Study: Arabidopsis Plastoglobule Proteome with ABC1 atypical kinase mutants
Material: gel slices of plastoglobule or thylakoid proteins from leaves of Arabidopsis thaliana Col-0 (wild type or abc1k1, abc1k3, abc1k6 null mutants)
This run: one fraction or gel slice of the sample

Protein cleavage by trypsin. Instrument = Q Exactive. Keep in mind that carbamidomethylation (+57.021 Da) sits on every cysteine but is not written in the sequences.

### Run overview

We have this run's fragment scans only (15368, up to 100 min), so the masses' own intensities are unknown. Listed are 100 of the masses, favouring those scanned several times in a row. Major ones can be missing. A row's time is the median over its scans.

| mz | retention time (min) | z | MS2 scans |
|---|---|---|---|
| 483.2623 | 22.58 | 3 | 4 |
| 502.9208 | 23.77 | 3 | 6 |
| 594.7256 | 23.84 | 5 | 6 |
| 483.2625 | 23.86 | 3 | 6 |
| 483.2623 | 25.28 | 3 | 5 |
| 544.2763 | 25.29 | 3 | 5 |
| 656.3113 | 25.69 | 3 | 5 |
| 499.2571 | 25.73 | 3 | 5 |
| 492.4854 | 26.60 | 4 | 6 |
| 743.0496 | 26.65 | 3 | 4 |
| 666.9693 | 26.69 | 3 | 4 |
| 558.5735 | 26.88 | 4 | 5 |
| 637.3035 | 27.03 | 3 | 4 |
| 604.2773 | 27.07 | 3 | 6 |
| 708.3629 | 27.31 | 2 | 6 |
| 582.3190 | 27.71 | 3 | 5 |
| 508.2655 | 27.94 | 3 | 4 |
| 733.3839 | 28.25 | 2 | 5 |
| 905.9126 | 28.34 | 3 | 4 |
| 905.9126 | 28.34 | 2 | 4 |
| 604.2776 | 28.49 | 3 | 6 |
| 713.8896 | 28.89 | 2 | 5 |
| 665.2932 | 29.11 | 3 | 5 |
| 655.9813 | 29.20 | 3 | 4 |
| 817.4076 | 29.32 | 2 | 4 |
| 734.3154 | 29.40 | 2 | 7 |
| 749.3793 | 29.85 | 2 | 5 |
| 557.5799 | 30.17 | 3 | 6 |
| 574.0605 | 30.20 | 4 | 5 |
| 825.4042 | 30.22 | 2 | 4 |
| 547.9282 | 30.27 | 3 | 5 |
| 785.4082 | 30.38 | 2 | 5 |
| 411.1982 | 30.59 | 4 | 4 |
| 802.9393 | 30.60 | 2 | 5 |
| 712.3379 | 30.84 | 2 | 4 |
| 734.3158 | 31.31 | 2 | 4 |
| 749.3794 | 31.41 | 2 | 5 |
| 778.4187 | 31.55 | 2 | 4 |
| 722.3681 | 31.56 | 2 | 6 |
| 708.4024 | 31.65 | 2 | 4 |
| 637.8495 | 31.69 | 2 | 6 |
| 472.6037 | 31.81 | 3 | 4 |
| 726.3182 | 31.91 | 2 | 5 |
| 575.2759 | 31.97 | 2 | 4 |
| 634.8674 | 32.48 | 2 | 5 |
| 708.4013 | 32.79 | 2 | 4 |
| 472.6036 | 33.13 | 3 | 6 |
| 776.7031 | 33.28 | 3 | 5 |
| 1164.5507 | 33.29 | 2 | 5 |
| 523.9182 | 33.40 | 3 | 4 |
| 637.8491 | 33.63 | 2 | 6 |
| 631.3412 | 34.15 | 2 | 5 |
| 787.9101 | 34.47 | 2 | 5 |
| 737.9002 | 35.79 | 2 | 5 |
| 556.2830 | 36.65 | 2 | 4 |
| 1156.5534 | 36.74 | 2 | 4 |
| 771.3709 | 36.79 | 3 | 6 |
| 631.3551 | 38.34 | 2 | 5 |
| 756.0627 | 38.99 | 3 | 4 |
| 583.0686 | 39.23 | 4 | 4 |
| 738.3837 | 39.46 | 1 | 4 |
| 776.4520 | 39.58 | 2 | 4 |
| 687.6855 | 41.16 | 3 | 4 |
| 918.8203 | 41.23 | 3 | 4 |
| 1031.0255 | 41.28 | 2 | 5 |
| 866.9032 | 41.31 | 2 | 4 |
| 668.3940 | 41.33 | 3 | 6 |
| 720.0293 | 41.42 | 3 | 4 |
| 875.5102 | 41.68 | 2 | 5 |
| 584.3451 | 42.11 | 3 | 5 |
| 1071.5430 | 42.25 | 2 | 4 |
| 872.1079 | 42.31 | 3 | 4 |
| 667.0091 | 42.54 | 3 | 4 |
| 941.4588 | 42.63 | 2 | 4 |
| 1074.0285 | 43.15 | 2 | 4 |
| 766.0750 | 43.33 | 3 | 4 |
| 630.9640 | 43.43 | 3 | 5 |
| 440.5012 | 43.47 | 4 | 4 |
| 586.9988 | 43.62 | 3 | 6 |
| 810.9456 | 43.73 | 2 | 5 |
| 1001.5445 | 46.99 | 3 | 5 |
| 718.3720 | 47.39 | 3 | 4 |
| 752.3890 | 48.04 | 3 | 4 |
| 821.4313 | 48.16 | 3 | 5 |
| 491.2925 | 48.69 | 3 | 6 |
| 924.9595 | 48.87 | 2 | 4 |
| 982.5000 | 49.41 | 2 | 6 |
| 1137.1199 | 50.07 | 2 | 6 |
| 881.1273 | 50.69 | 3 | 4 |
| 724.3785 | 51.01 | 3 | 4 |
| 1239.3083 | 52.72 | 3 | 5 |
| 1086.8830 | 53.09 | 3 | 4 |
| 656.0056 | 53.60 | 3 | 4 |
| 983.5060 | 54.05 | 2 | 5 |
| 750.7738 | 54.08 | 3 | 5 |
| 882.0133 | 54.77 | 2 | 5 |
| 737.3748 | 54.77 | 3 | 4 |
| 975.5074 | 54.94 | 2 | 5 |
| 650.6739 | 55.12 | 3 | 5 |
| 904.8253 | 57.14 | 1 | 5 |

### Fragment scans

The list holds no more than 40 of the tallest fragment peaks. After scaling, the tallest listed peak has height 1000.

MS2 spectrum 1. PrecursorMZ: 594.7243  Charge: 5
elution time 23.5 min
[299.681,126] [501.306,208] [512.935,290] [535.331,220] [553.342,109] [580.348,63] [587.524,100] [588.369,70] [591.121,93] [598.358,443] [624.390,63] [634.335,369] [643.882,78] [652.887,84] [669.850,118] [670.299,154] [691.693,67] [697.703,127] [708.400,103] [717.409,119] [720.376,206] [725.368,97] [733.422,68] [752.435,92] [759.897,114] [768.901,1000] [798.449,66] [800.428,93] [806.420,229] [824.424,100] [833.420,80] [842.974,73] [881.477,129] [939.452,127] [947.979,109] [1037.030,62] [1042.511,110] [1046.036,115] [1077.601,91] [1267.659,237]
ID: EVKPVPTKPVTQEPTAPKEDEAPPKEK, probability 90%
Source protein: Protein TIC 62, chloroplastic (TIC62, Q8H0U5)
Ion assignments:
[299.681,126](y5++) [501.306,208](y4+) [512.935,290](y14+++) [535.331,220](b5-H2O+) [553.342,109](b5+) [580.348,63](y5-H2O+) [587.524,100](unknown) [588.369,70](unknown) [591.121,93](prec-H2O^5) [598.358,443](y5+) [624.390,63](unknown) [634.335,369](y11++) [643.882,78](b12-H2O++) [652.887,84](b12++) [669.850,118](y12++) [670.299,154](unknown) [691.693,67](unknown) [697.703,127](y19+++) [708.400,103](b13-H2O++) [717.409,119](b13++) [720.376,206](y13++) [725.368,97](unknown) [733.422,68](b7-H2O+) [752.435,92](unknown) [759.897,114](y14-H2O++) [768.901,1000](y14++) [798.449,66](y7+) [800.428,93](unknown) [806.420,229](y22+++) [824.424,100](y15-H2O++) [833.420,80](y15++) [842.974,73](b16-H2O++) [881.477,129](unknown) [939.452,127](y17-NH3++) [947.979,109](y17++) [1037.030,62](y19-H2O++) [1042.511,110](y9+) [1046.036,115](y19++) [1077.601,91](unknown) [1267.659,237](y11+)

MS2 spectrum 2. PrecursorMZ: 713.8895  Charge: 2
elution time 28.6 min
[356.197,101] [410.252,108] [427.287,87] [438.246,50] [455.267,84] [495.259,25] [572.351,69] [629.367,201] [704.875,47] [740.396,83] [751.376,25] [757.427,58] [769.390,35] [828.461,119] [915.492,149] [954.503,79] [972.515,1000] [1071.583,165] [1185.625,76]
ID: LGANVGSAQGPTGLGK, probability 99%
Source protein: Photosystem II CP43 reaction center protein (psbC, P56778)
Ion assignments:
[356.197,101](b4+) [410.252,108](unknown) [427.287,87](unknown) [438.246,50](b5-NH3+) [455.267,84](b5+) [495.259,25](b6-NH3+) [572.351,69](y6+) [629.367,201](y7+) [704.875,47](prec-H2O++) [740.396,83](y8-NH3+) [751.376,25](unknown) [757.427,58](y8+) [769.390,35](unknown) [828.461,119](y9+) [915.492,149](y10+) [954.503,79](y11-H2O+) [972.515,1000](y11+) [1071.583,165](y12+) [1185.625,76](y13+)

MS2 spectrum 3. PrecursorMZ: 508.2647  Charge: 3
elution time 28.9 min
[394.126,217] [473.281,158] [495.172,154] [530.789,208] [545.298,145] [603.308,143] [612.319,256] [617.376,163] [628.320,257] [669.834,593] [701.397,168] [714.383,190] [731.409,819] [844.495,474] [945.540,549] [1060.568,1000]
ID: ALDYDTLNENVKK, probability 99%
Source protein: Glutamate--glyoxylate aminotransferase 1 (GGAT1, Q9LR30)
Ion assignments:
[394.126,217](internal DYD) [473.281,158](y8++) [495.172,154](internal DYDT) [530.789,208](y9++) [545.298,145](unknown) [603.308,143](y10-H2O++) [612.319,256](y10++) [617.376,163](unknown) [628.320,257](unknown) [669.834,593](y11++) [701.397,168](unknown) [714.383,190](y6-NH3+) [731.409,819](y6+) [844.495,474](y7+) [945.540,549](y8+) [1060.568,1000](y9+)

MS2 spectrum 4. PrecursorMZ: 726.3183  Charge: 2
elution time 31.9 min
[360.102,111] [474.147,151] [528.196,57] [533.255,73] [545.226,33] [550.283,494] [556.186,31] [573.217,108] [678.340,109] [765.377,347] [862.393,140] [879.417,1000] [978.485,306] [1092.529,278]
ID: DDENVNSQPFMR, probability 99%
Source protein: Ribulose bisphosphate carboxylase large chain (rbcL, O03042) (or a close relative)
Ion assignments:
[360.102,111](b3+) [474.147,151](b4+) [528.196,57](unknown) [533.255,73](y4-NH3+) [545.226,33](a5+) [550.283,494](y4+) [556.186,31](b5-NH3+) [573.217,108](b5+) [678.340,109](y5+) [765.377,347](y6+) [862.393,140](y7-NH3+) [879.417,1000](y7+) [978.485,306](y8+) [1092.529,278](y9+)

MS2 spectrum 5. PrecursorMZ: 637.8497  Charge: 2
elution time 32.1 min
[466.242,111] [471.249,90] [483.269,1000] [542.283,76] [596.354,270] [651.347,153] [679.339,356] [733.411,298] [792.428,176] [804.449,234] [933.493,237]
ID: DLLEAHIPPGGR, probability 90%
Source protein: Photosystem I P700 chlorophyll a apoprotein A2 (psaB, P56767)
Ion assignments:
[466.242,111](y5-NH3+) [471.249,90](b4+) [483.269,1000](y5+) [542.283,76](b5+) [596.354,270](y6+) [651.347,153](a6+) [679.339,356](b6+) [733.411,298](y7+) [792.428,176](b7+) [804.449,234](y8+) [933.493,237](y9+)

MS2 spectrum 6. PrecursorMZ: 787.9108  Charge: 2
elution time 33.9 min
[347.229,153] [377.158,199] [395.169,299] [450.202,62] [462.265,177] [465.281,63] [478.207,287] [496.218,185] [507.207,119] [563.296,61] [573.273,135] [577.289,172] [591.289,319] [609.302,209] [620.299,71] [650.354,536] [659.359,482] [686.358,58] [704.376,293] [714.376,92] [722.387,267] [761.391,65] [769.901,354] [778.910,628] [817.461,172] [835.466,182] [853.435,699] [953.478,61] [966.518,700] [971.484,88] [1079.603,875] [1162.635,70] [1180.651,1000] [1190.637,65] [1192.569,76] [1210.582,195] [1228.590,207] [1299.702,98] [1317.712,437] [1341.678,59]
ID: EQHTLIIYDDLSK, probability 99%
Source protein: ATP synthase subunit alpha, chloroplastic (atpA, P56757)
Ion assignments:
[347.229,153](y3+) [377.158,199](b3-H2O+) [395.169,299](b3+) [450.202,62](unknown) [462.265,177](unknown) [465.281,63](internal HTLI) [478.207,287](b4-H2O+) [496.218,185](b4+) [507.207,119](internal IYDD) [563.296,61](unknown) [573.273,135](unknown) [577.289,172](y5+) [591.289,319](b5-H2O+) [609.302,209](b5+) [620.299,71](unknown) [650.354,536](y11-H2O++) [659.359,482](y11++) [686.358,58](unknown) [704.376,293](b6-H2O+) [714.376,92](unknown) [722.387,267](b6+) [761.391,65](unknown) [769.901,354](unknown) [778.910,628](prec-H2O++) [817.461,172](b7-H2O+) [835.466,182](b7+) [853.435,699](y7+) [953.478,61](unknown) [966.518,700](y8+) [971.484,88](unknown) [1079.603,875](y9+) [1162.635,70](y10-H2O+) [1180.651,1000](y10+) [1190.637,65](unknown) [1192.569,76](unknown) [1210.582,195](b10-H2O+) [1228.590,207](b10+) [1299.702,98](y11-H2O+) [1317.712,437](y11+) [1341.678,59](b11+)

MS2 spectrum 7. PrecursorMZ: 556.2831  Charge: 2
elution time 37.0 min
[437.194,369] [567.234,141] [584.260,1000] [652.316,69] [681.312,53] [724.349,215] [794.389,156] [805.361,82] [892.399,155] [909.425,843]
ID: NAHNFPLDLA, probability 99%
Source protein: Photosystem II protein D1 (psbA, P83755)
Ion assignments:
[437.194,369](b4+) [567.234,141](b5-NH3+) [584.260,1000](b5+) [652.316,69](unknown) [681.312,53](b6+) [724.349,215](unknown) [794.389,156](unknown) [805.361,82](unknown) [892.399,155](b8-NH3+) [909.425,843](b8+)

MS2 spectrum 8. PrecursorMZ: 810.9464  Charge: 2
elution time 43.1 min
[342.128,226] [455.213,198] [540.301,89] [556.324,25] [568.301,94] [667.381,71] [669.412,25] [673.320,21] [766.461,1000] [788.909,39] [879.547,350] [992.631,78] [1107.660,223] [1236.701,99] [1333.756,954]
ID: TWPEDILPLQPVGR, probability 99%
Source protein: Catalase-2 (CAT2, P25819)
Ion assignments:
[342.128,226](unknown) [455.213,198](internal PEDI) [540.301,89](unknown) [556.324,25](y5+) [568.301,94](internal PEDIL) [667.381,71](y12++) [669.412,25](y6+) [673.320,21](unknown) [766.461,1000](y7+) [788.909,39](unknown) [879.547,350](y8+) [992.631,78](y9+) [1107.660,223](y10+) [1236.701,99](y11+) [1333.756,954](y12+)

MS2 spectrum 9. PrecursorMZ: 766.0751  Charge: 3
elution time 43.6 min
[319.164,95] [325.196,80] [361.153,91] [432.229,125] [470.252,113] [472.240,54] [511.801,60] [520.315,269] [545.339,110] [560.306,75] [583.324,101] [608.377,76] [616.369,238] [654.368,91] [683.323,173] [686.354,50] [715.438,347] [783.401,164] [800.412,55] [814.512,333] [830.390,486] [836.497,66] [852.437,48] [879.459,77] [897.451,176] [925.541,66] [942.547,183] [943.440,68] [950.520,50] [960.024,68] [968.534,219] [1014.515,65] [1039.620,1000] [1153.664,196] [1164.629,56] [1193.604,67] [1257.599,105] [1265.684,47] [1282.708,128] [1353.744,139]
ID: VNM(+15.99)PPGAFIAENPQVVALLDGK, probability 99%
Source protein: Allene oxide synthase, chloroplastic (CYP74A, Q96242)
Ion assignments:
[319.164,95](y3+) [325.196,80](unknown) [361.153,91](b3+) [432.229,125](unknown) [470.252,113](unknown) [472.240,54](unknown) [511.801,60](y10-NH3++) [520.315,269](y10++) [545.339,110](y5+) [560.306,75](unknown) [583.324,101](internal PPGAFI) [608.377,76](internal PQVVAL) [616.369,238](y6+) [654.368,91](unknown) [683.323,173](b7+) [686.354,50](unknown) [715.438,347](y7+) [783.401,164](unknown) [800.412,55](unknown) [814.512,333](y8+) [830.390,486](b8+) [836.497,66](unknown) [852.437,48](unknown) [879.459,77](unknown) [897.451,176](unknown) [925.541,66](y9-NH3+) [942.547,183](unknown) [943.440,68](unknown) [950.520,50](b10-CH4SO+) [960.024,68](y19-NH3++) [968.534,219](y19++) [1014.515,65](b10+) [1039.620,1000](y10+) [1153.664,196](y11+) [1164.629,56](unknown) [1193.604,67](b12-CH4SO+) [1257.599,105](b12+) [1265.684,47](y12-NH3+) [1282.708,128](y12+) [1353.744,139](y13+)

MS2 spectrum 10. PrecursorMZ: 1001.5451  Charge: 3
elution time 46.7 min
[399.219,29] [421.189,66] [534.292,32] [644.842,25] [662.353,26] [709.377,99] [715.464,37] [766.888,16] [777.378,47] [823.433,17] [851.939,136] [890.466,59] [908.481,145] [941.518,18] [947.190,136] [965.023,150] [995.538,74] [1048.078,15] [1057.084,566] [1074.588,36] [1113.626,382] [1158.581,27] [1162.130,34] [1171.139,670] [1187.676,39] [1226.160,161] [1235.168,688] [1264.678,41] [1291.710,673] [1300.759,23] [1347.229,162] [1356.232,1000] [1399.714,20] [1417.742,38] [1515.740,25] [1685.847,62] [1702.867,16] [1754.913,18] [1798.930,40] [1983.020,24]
ID: YKELQDIIAILGLDELSEEDRLTVAR, probability 99%
Source protein: ATP synthase subunit beta, chloroplastic (atpB, P19366)
Ion assignments:
[399.219,29](unknown) [421.189,66](unknown) [534.292,32](b4+) [644.842,25](unknown) [662.353,26](b5+) [709.377,99](y12++) [715.464,37](y6+) [766.888,16](y13++) [777.378,47](b6+) [823.433,17](y14++) [851.939,136](y15++) [890.466,59](b7+) [908.481,145](y16++) [941.518,18](y8-H2O+) [947.190,136](y25+++) [965.023,150](y17++) [995.538,74](prec-H2O+++) [1048.078,15](y19-H2O++) [1057.084,566](y19++) [1074.588,36](b9+) [1113.626,382](y20++) [1158.581,27](y10-NH3+) [1162.130,34](y21-H2O++) [1171.139,670](y21++) [1187.676,39](b10+) [1226.160,161](y22-H2O++) [1235.168,688](y22++) [1264.678,41](unknown) [1291.710,673](y23++) [1300.759,23](b11+) [1347.229,162](y24-H2O++) [1356.232,1000](y24++) [1399.714,20](y12-H2O+) [1417.742,38](y12+) [1515.740,25](y13-NH3+) [1685.847,62](y15-NH3+) [1702.867,16](y15+) [1754.913,18](unknown) [1798.930,40](y16-NH3+) [1983.020,24](unknown)

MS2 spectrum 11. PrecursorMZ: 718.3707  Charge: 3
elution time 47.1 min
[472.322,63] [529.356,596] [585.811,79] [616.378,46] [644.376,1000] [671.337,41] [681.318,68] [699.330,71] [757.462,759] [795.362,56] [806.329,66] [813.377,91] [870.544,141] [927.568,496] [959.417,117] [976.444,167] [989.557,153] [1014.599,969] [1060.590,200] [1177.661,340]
ID: GINEDGINYYSGLIDGLIAR, probability 99%
Source protein: Myrosinase 2 (TGG2, Q9C5C2)
Ion assignments:
[472.322,63](y4+) [529.356,596](unknown) [585.811,79](unknown) [616.378,46](unknown) [644.376,1000](y6+) [671.337,41](a7+) [681.318,68](b7-H2O+) [699.330,71](b7+) [757.462,759](y7+) [795.362,56](b8-H2O+) [806.329,66](unknown) [813.377,91](b8+) [870.544,141](y8+) [927.568,496](y9+) [959.417,117](b9-NH3+) [976.444,167](b9+) [989.557,153](unknown) [1014.599,969](y10+) [1060.590,200](unknown) [1177.661,340](y11+)

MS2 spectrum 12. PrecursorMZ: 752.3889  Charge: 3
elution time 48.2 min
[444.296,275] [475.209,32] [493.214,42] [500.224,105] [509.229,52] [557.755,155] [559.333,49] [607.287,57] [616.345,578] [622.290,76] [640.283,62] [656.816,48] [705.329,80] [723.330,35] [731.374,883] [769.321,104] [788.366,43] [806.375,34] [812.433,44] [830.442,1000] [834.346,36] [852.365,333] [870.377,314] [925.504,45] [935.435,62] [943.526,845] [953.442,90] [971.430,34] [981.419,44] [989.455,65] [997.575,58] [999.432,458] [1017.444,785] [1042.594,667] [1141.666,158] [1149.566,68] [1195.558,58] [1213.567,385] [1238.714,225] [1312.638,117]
ID: M(+15.99)PTFFETFPVVLVDGDGIVR, probability 98%
Source protein: Photosystem II CP47 reaction center protein (psbB, P56777)
Ion assignments:
[444.296,275](y4+) [475.209,32](b4-H2O+) [493.214,42](b4+) [500.224,105](unknown) [509.229,52](unknown) [557.755,155](unknown) [559.333,49](unknown) [607.287,57](unknown) [616.345,578](y6+) [622.290,76](internal PTFFE) [640.283,62](b5+) [656.816,48](unknown) [705.329,80](b6-CH4SO+) [723.330,35](unknown) [731.374,883](y7+) [769.321,104](b6+) [788.366,43](unknown) [806.375,34](b7-CH4SO+) [812.433,44](y8-H2O+) [830.442,1000](y8+) [834.346,36](unknown) [852.365,333](b7-H2O+) [870.377,314](b7+) [925.504,45](unknown) [935.435,62](unknown) [943.526,845](y9+) [953.442,90](b8-CH4SO+) [971.430,34](unknown) [981.419,44](unknown) [989.455,65](a8+) [997.575,58](unknown) [999.432,458](b8-H2O+) [1017.444,785](b8+) [1042.594,667](y10+) [1141.666,158](y11+) [1149.566,68](b10-CH4SO+) [1195.558,58](b10-H2O+) [1213.567,385](b10+) [1238.714,225](y12+) [1312.638,117](b11+)

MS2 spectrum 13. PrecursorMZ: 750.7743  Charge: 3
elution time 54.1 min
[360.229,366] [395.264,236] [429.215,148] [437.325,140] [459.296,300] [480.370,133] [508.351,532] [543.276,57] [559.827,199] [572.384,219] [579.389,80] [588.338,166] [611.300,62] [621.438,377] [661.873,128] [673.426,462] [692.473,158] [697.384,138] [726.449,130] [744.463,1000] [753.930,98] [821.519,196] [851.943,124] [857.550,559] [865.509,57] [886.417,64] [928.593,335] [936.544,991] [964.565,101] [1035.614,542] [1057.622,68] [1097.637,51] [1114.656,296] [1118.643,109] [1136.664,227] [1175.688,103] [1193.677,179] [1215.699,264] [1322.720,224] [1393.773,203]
ID: APLLIIAEDVTGEALATLVVNK, probability 98%
Source protein: Chaperonin 60 subunit alpha 1, chloroplastic (CPN60A1, P21238)
Ion assignments:
[360.229,366](y3+) [395.264,236](b4+) [429.215,148](unknown) [437.325,140](unknown) [459.296,300](y4+) [480.370,133](unknown) [508.351,532](b5+) [543.276,57](unknown) [559.827,199](unknown) [572.384,219](y5+) [579.389,80](unknown) [588.338,166](unknown) [611.300,62](unknown) [621.438,377](b6+) [661.873,128](unknown) [673.426,462](y6+) [692.473,158](b7+) [697.384,138](unknown) [726.449,130](y7-H2O+) [744.463,1000](y7+) [753.930,98](unknown) [821.519,196](b8+) [851.943,124](unknown) [857.550,559](y8+) [865.509,57](unknown) [886.417,64](unknown) [928.593,335](y9+) [936.544,991](b9+) [964.565,101](unknown) [1035.614,542](b10+) [1057.622,68](y10+) [1097.637,51](y11-NH3+) [1114.656,296](y11+) [1118.643,109](b11-H2O+) [1136.664,227](b11+) [1175.688,103](b12-H2O+) [1193.677,179](b12+) [1215.699,264](y12+) [1322.720,224](b13+) [1393.773,203](b14+)

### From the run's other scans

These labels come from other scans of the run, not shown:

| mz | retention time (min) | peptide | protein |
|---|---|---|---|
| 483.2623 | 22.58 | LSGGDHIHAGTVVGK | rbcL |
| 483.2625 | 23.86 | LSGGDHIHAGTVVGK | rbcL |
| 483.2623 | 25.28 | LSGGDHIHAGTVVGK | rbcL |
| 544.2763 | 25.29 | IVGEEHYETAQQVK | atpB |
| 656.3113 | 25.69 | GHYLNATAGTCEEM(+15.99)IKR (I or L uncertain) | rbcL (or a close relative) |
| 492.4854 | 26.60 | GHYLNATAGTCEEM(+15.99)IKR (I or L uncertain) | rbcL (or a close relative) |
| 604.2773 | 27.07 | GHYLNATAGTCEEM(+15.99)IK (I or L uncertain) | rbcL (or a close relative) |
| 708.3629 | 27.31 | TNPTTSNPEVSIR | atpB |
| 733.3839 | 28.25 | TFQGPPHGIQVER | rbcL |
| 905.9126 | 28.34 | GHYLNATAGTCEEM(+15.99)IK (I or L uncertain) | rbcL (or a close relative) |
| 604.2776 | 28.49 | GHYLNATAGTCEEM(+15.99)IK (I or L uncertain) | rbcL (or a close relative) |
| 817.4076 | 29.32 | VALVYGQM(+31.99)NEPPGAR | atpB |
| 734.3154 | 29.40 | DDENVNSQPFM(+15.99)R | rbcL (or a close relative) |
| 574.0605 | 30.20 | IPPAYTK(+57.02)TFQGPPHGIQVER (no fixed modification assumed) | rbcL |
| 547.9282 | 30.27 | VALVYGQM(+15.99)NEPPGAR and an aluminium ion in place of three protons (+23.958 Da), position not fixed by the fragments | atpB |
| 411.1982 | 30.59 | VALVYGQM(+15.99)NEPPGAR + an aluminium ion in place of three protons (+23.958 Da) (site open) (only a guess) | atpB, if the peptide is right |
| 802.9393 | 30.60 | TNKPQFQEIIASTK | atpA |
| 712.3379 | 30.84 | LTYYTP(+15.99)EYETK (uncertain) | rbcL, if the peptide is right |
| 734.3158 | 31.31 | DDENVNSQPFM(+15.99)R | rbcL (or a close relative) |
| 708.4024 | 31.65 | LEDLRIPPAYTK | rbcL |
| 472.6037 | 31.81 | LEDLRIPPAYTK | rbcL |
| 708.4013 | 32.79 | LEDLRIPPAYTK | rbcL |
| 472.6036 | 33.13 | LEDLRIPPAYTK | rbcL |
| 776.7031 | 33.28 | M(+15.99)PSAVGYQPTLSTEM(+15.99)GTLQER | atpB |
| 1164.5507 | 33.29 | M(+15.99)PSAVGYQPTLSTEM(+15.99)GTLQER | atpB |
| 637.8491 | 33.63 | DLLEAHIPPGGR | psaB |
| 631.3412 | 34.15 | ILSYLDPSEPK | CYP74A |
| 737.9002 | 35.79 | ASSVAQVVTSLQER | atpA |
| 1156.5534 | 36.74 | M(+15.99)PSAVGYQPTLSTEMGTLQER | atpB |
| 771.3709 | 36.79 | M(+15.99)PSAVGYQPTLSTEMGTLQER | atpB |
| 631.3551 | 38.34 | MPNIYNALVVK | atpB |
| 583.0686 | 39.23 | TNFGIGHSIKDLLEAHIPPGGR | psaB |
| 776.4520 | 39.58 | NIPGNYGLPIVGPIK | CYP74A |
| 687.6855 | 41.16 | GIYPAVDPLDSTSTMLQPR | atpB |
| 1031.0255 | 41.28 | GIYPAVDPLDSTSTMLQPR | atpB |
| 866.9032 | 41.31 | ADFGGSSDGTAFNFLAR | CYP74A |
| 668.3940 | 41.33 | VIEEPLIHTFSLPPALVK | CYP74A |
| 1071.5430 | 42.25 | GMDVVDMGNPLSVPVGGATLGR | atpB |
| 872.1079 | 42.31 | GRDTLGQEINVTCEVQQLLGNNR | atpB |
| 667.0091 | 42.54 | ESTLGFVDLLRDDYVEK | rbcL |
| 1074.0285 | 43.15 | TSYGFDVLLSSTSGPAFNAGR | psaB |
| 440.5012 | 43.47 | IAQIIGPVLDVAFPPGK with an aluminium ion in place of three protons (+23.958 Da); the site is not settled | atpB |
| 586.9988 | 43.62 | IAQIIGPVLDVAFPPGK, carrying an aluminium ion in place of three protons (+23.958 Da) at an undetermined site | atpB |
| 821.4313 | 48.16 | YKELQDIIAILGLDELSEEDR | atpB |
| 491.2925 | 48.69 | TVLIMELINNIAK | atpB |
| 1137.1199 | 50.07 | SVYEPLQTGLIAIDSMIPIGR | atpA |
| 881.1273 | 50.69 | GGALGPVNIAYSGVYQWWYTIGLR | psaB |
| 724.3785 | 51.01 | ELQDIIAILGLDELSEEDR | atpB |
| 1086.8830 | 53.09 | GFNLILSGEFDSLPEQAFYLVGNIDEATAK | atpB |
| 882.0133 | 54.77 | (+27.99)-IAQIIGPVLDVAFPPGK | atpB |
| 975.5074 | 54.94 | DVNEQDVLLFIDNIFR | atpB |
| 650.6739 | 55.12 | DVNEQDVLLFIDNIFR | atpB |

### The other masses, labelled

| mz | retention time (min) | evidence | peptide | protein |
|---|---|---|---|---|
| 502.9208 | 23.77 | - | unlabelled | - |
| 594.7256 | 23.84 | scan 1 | EVKPVPTKPVTQEPTAPKEDEAPPKEK | TIC62 |
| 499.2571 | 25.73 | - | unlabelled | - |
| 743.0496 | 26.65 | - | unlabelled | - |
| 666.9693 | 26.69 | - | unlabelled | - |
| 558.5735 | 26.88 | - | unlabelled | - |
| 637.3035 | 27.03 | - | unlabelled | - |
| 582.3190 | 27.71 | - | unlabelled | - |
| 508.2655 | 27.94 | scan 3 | ALDYDTLNENVKK | GGAT1 |
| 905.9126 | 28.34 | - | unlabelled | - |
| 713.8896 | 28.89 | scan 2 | LGANVGSAQGPTGLGK | psbC |
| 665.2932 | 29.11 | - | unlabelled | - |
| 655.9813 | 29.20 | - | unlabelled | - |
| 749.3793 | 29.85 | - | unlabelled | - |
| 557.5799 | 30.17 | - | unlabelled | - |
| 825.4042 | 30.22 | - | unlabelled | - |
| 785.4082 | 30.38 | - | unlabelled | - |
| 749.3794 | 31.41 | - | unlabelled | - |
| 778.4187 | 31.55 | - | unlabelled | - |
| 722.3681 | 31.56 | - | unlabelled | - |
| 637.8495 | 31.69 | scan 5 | DLLEAHIPPGGR | psaB |
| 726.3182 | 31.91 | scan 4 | DDENVNSQPFMR | rbcL (or a close relative) |
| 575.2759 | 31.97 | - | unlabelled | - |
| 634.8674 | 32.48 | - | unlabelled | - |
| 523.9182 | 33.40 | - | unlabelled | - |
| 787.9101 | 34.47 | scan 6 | EQHTLIIYDDLSK | atpA |
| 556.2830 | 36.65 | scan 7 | NAHNFPLDLA | psbA |
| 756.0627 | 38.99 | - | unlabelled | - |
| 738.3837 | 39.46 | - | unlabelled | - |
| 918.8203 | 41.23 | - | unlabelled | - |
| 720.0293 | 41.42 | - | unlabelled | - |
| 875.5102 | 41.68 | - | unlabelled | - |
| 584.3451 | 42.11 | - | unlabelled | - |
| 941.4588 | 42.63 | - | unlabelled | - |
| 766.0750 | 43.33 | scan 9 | VNM(+15.99)PPGAFIAENPQVVALLDGK | CYP74A |
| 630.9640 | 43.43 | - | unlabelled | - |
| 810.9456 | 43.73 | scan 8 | TWPEDILPLQPVGR | CAT2 |
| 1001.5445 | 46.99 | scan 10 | YKELQDIIAILGLDELSEEDRLTVAR | atpB |
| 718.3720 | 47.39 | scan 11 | GINEDGINYYSGLIDGLIAR | TGG2 |
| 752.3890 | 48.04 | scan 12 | M(+15.99)PTFFETFPVVLVDGDGIVR | psbB |
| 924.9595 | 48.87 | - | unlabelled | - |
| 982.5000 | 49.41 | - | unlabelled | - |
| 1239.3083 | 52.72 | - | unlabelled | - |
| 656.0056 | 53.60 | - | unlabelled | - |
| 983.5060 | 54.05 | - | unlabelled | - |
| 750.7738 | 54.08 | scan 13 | APLLIIAEDVTGEALATLVVNK | CPN60A1 |
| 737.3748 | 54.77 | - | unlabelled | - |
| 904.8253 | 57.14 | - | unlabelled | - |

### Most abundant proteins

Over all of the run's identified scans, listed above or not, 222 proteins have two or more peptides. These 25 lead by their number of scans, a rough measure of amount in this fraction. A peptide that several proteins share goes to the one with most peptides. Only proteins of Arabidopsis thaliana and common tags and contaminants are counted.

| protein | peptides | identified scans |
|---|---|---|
| ATP synthase subunit beta, chloroplastic (atpB, P19366) | 73 | 999 |
| Ribulose bisphosphate carboxylase large chain (rbcL, O03042) | 75 | 834 |
| ATP synthase subunit alpha, chloroplastic (atpA, P56757) | 64 | 651 |
| Trypsin (P00761, Sus scrofa), a common contaminant | 13 | 171 |
| Photosystem I P700 chlorophyll a apoprotein A2 (psaB, P56767) | 28 | 108 |
| Photosystem I P700 chlorophyll a apoprotein A1 (psaA, P56766) | 27 | 94 |
| Allene oxide synthase, chloroplastic (CYP74A, Q96242) | 28 | 87 |
| Photosystem II CP47 reaction center protein (psbB, P56777) | 16 | 72 |
| Protein PLASTID TRANSCRIPTIONALLY ACTIVE 16, chloroplastic (PTAC16, Q9STF2) | 24 | 65 |
| ATP synthase subunit beta-1, mitochondrial (At5g08670, P83483) (or a close relative) | 20 | 54 |
| Serine hydroxymethyltransferase 1, mitochondrial (SHM1, Q9SZJ5) | 21 | 53 |
| Chaperonin 60 subunit beta 1, chloroplastic (CPN60B1, P21240) | 21 | 38 |
| Chaperonin 60 subunit alpha 1, chloroplastic (CPN60A1, P21238) | 18 | 38 |
| Granule-bound starch synthase 1, chloroplastic/amyloplastic (GBSS1, Q9MAQ0) | 22 | 37 |
| ATP-dependent zinc metalloprotease FTSH 5, chloroplastic (FTSH5, Q9FH02) | 17 | 34 |
| ATP-dependent zinc metalloprotease FTSH 2, chloroplastic (FTSH2, O80860) | 19 | 33 |
| Myrosinase 2 (TGG2, Q9C5C2) | 16 | 32 |
| Catalase-3 (CAT3, Q42547) | 14 | 30 |
| Lipoxygenase 2, chloroplastic (LOX2, P38418) | 17 | 28 |
| ATP synthase subunit alpha, mitochondrial (ATPA, P92549) | 10 | 28 |
| Protoporphyrinogen oxidase 1, chloroplastic (PPOX1, P55826) | 15 | 27 |
| Photosystem II CP43 reaction center protein (psbC, P56778) | 12 | 27 |
| Photosystem II D2 protein (psbD, P56761) | 9 | 26 |
| Elongation factor 1-alpha 1 (A1, P0DH99) | 8 | 25 |
| Adenylosuccinate lyase (At4g18440, Q8RY94) | 14 | 23 |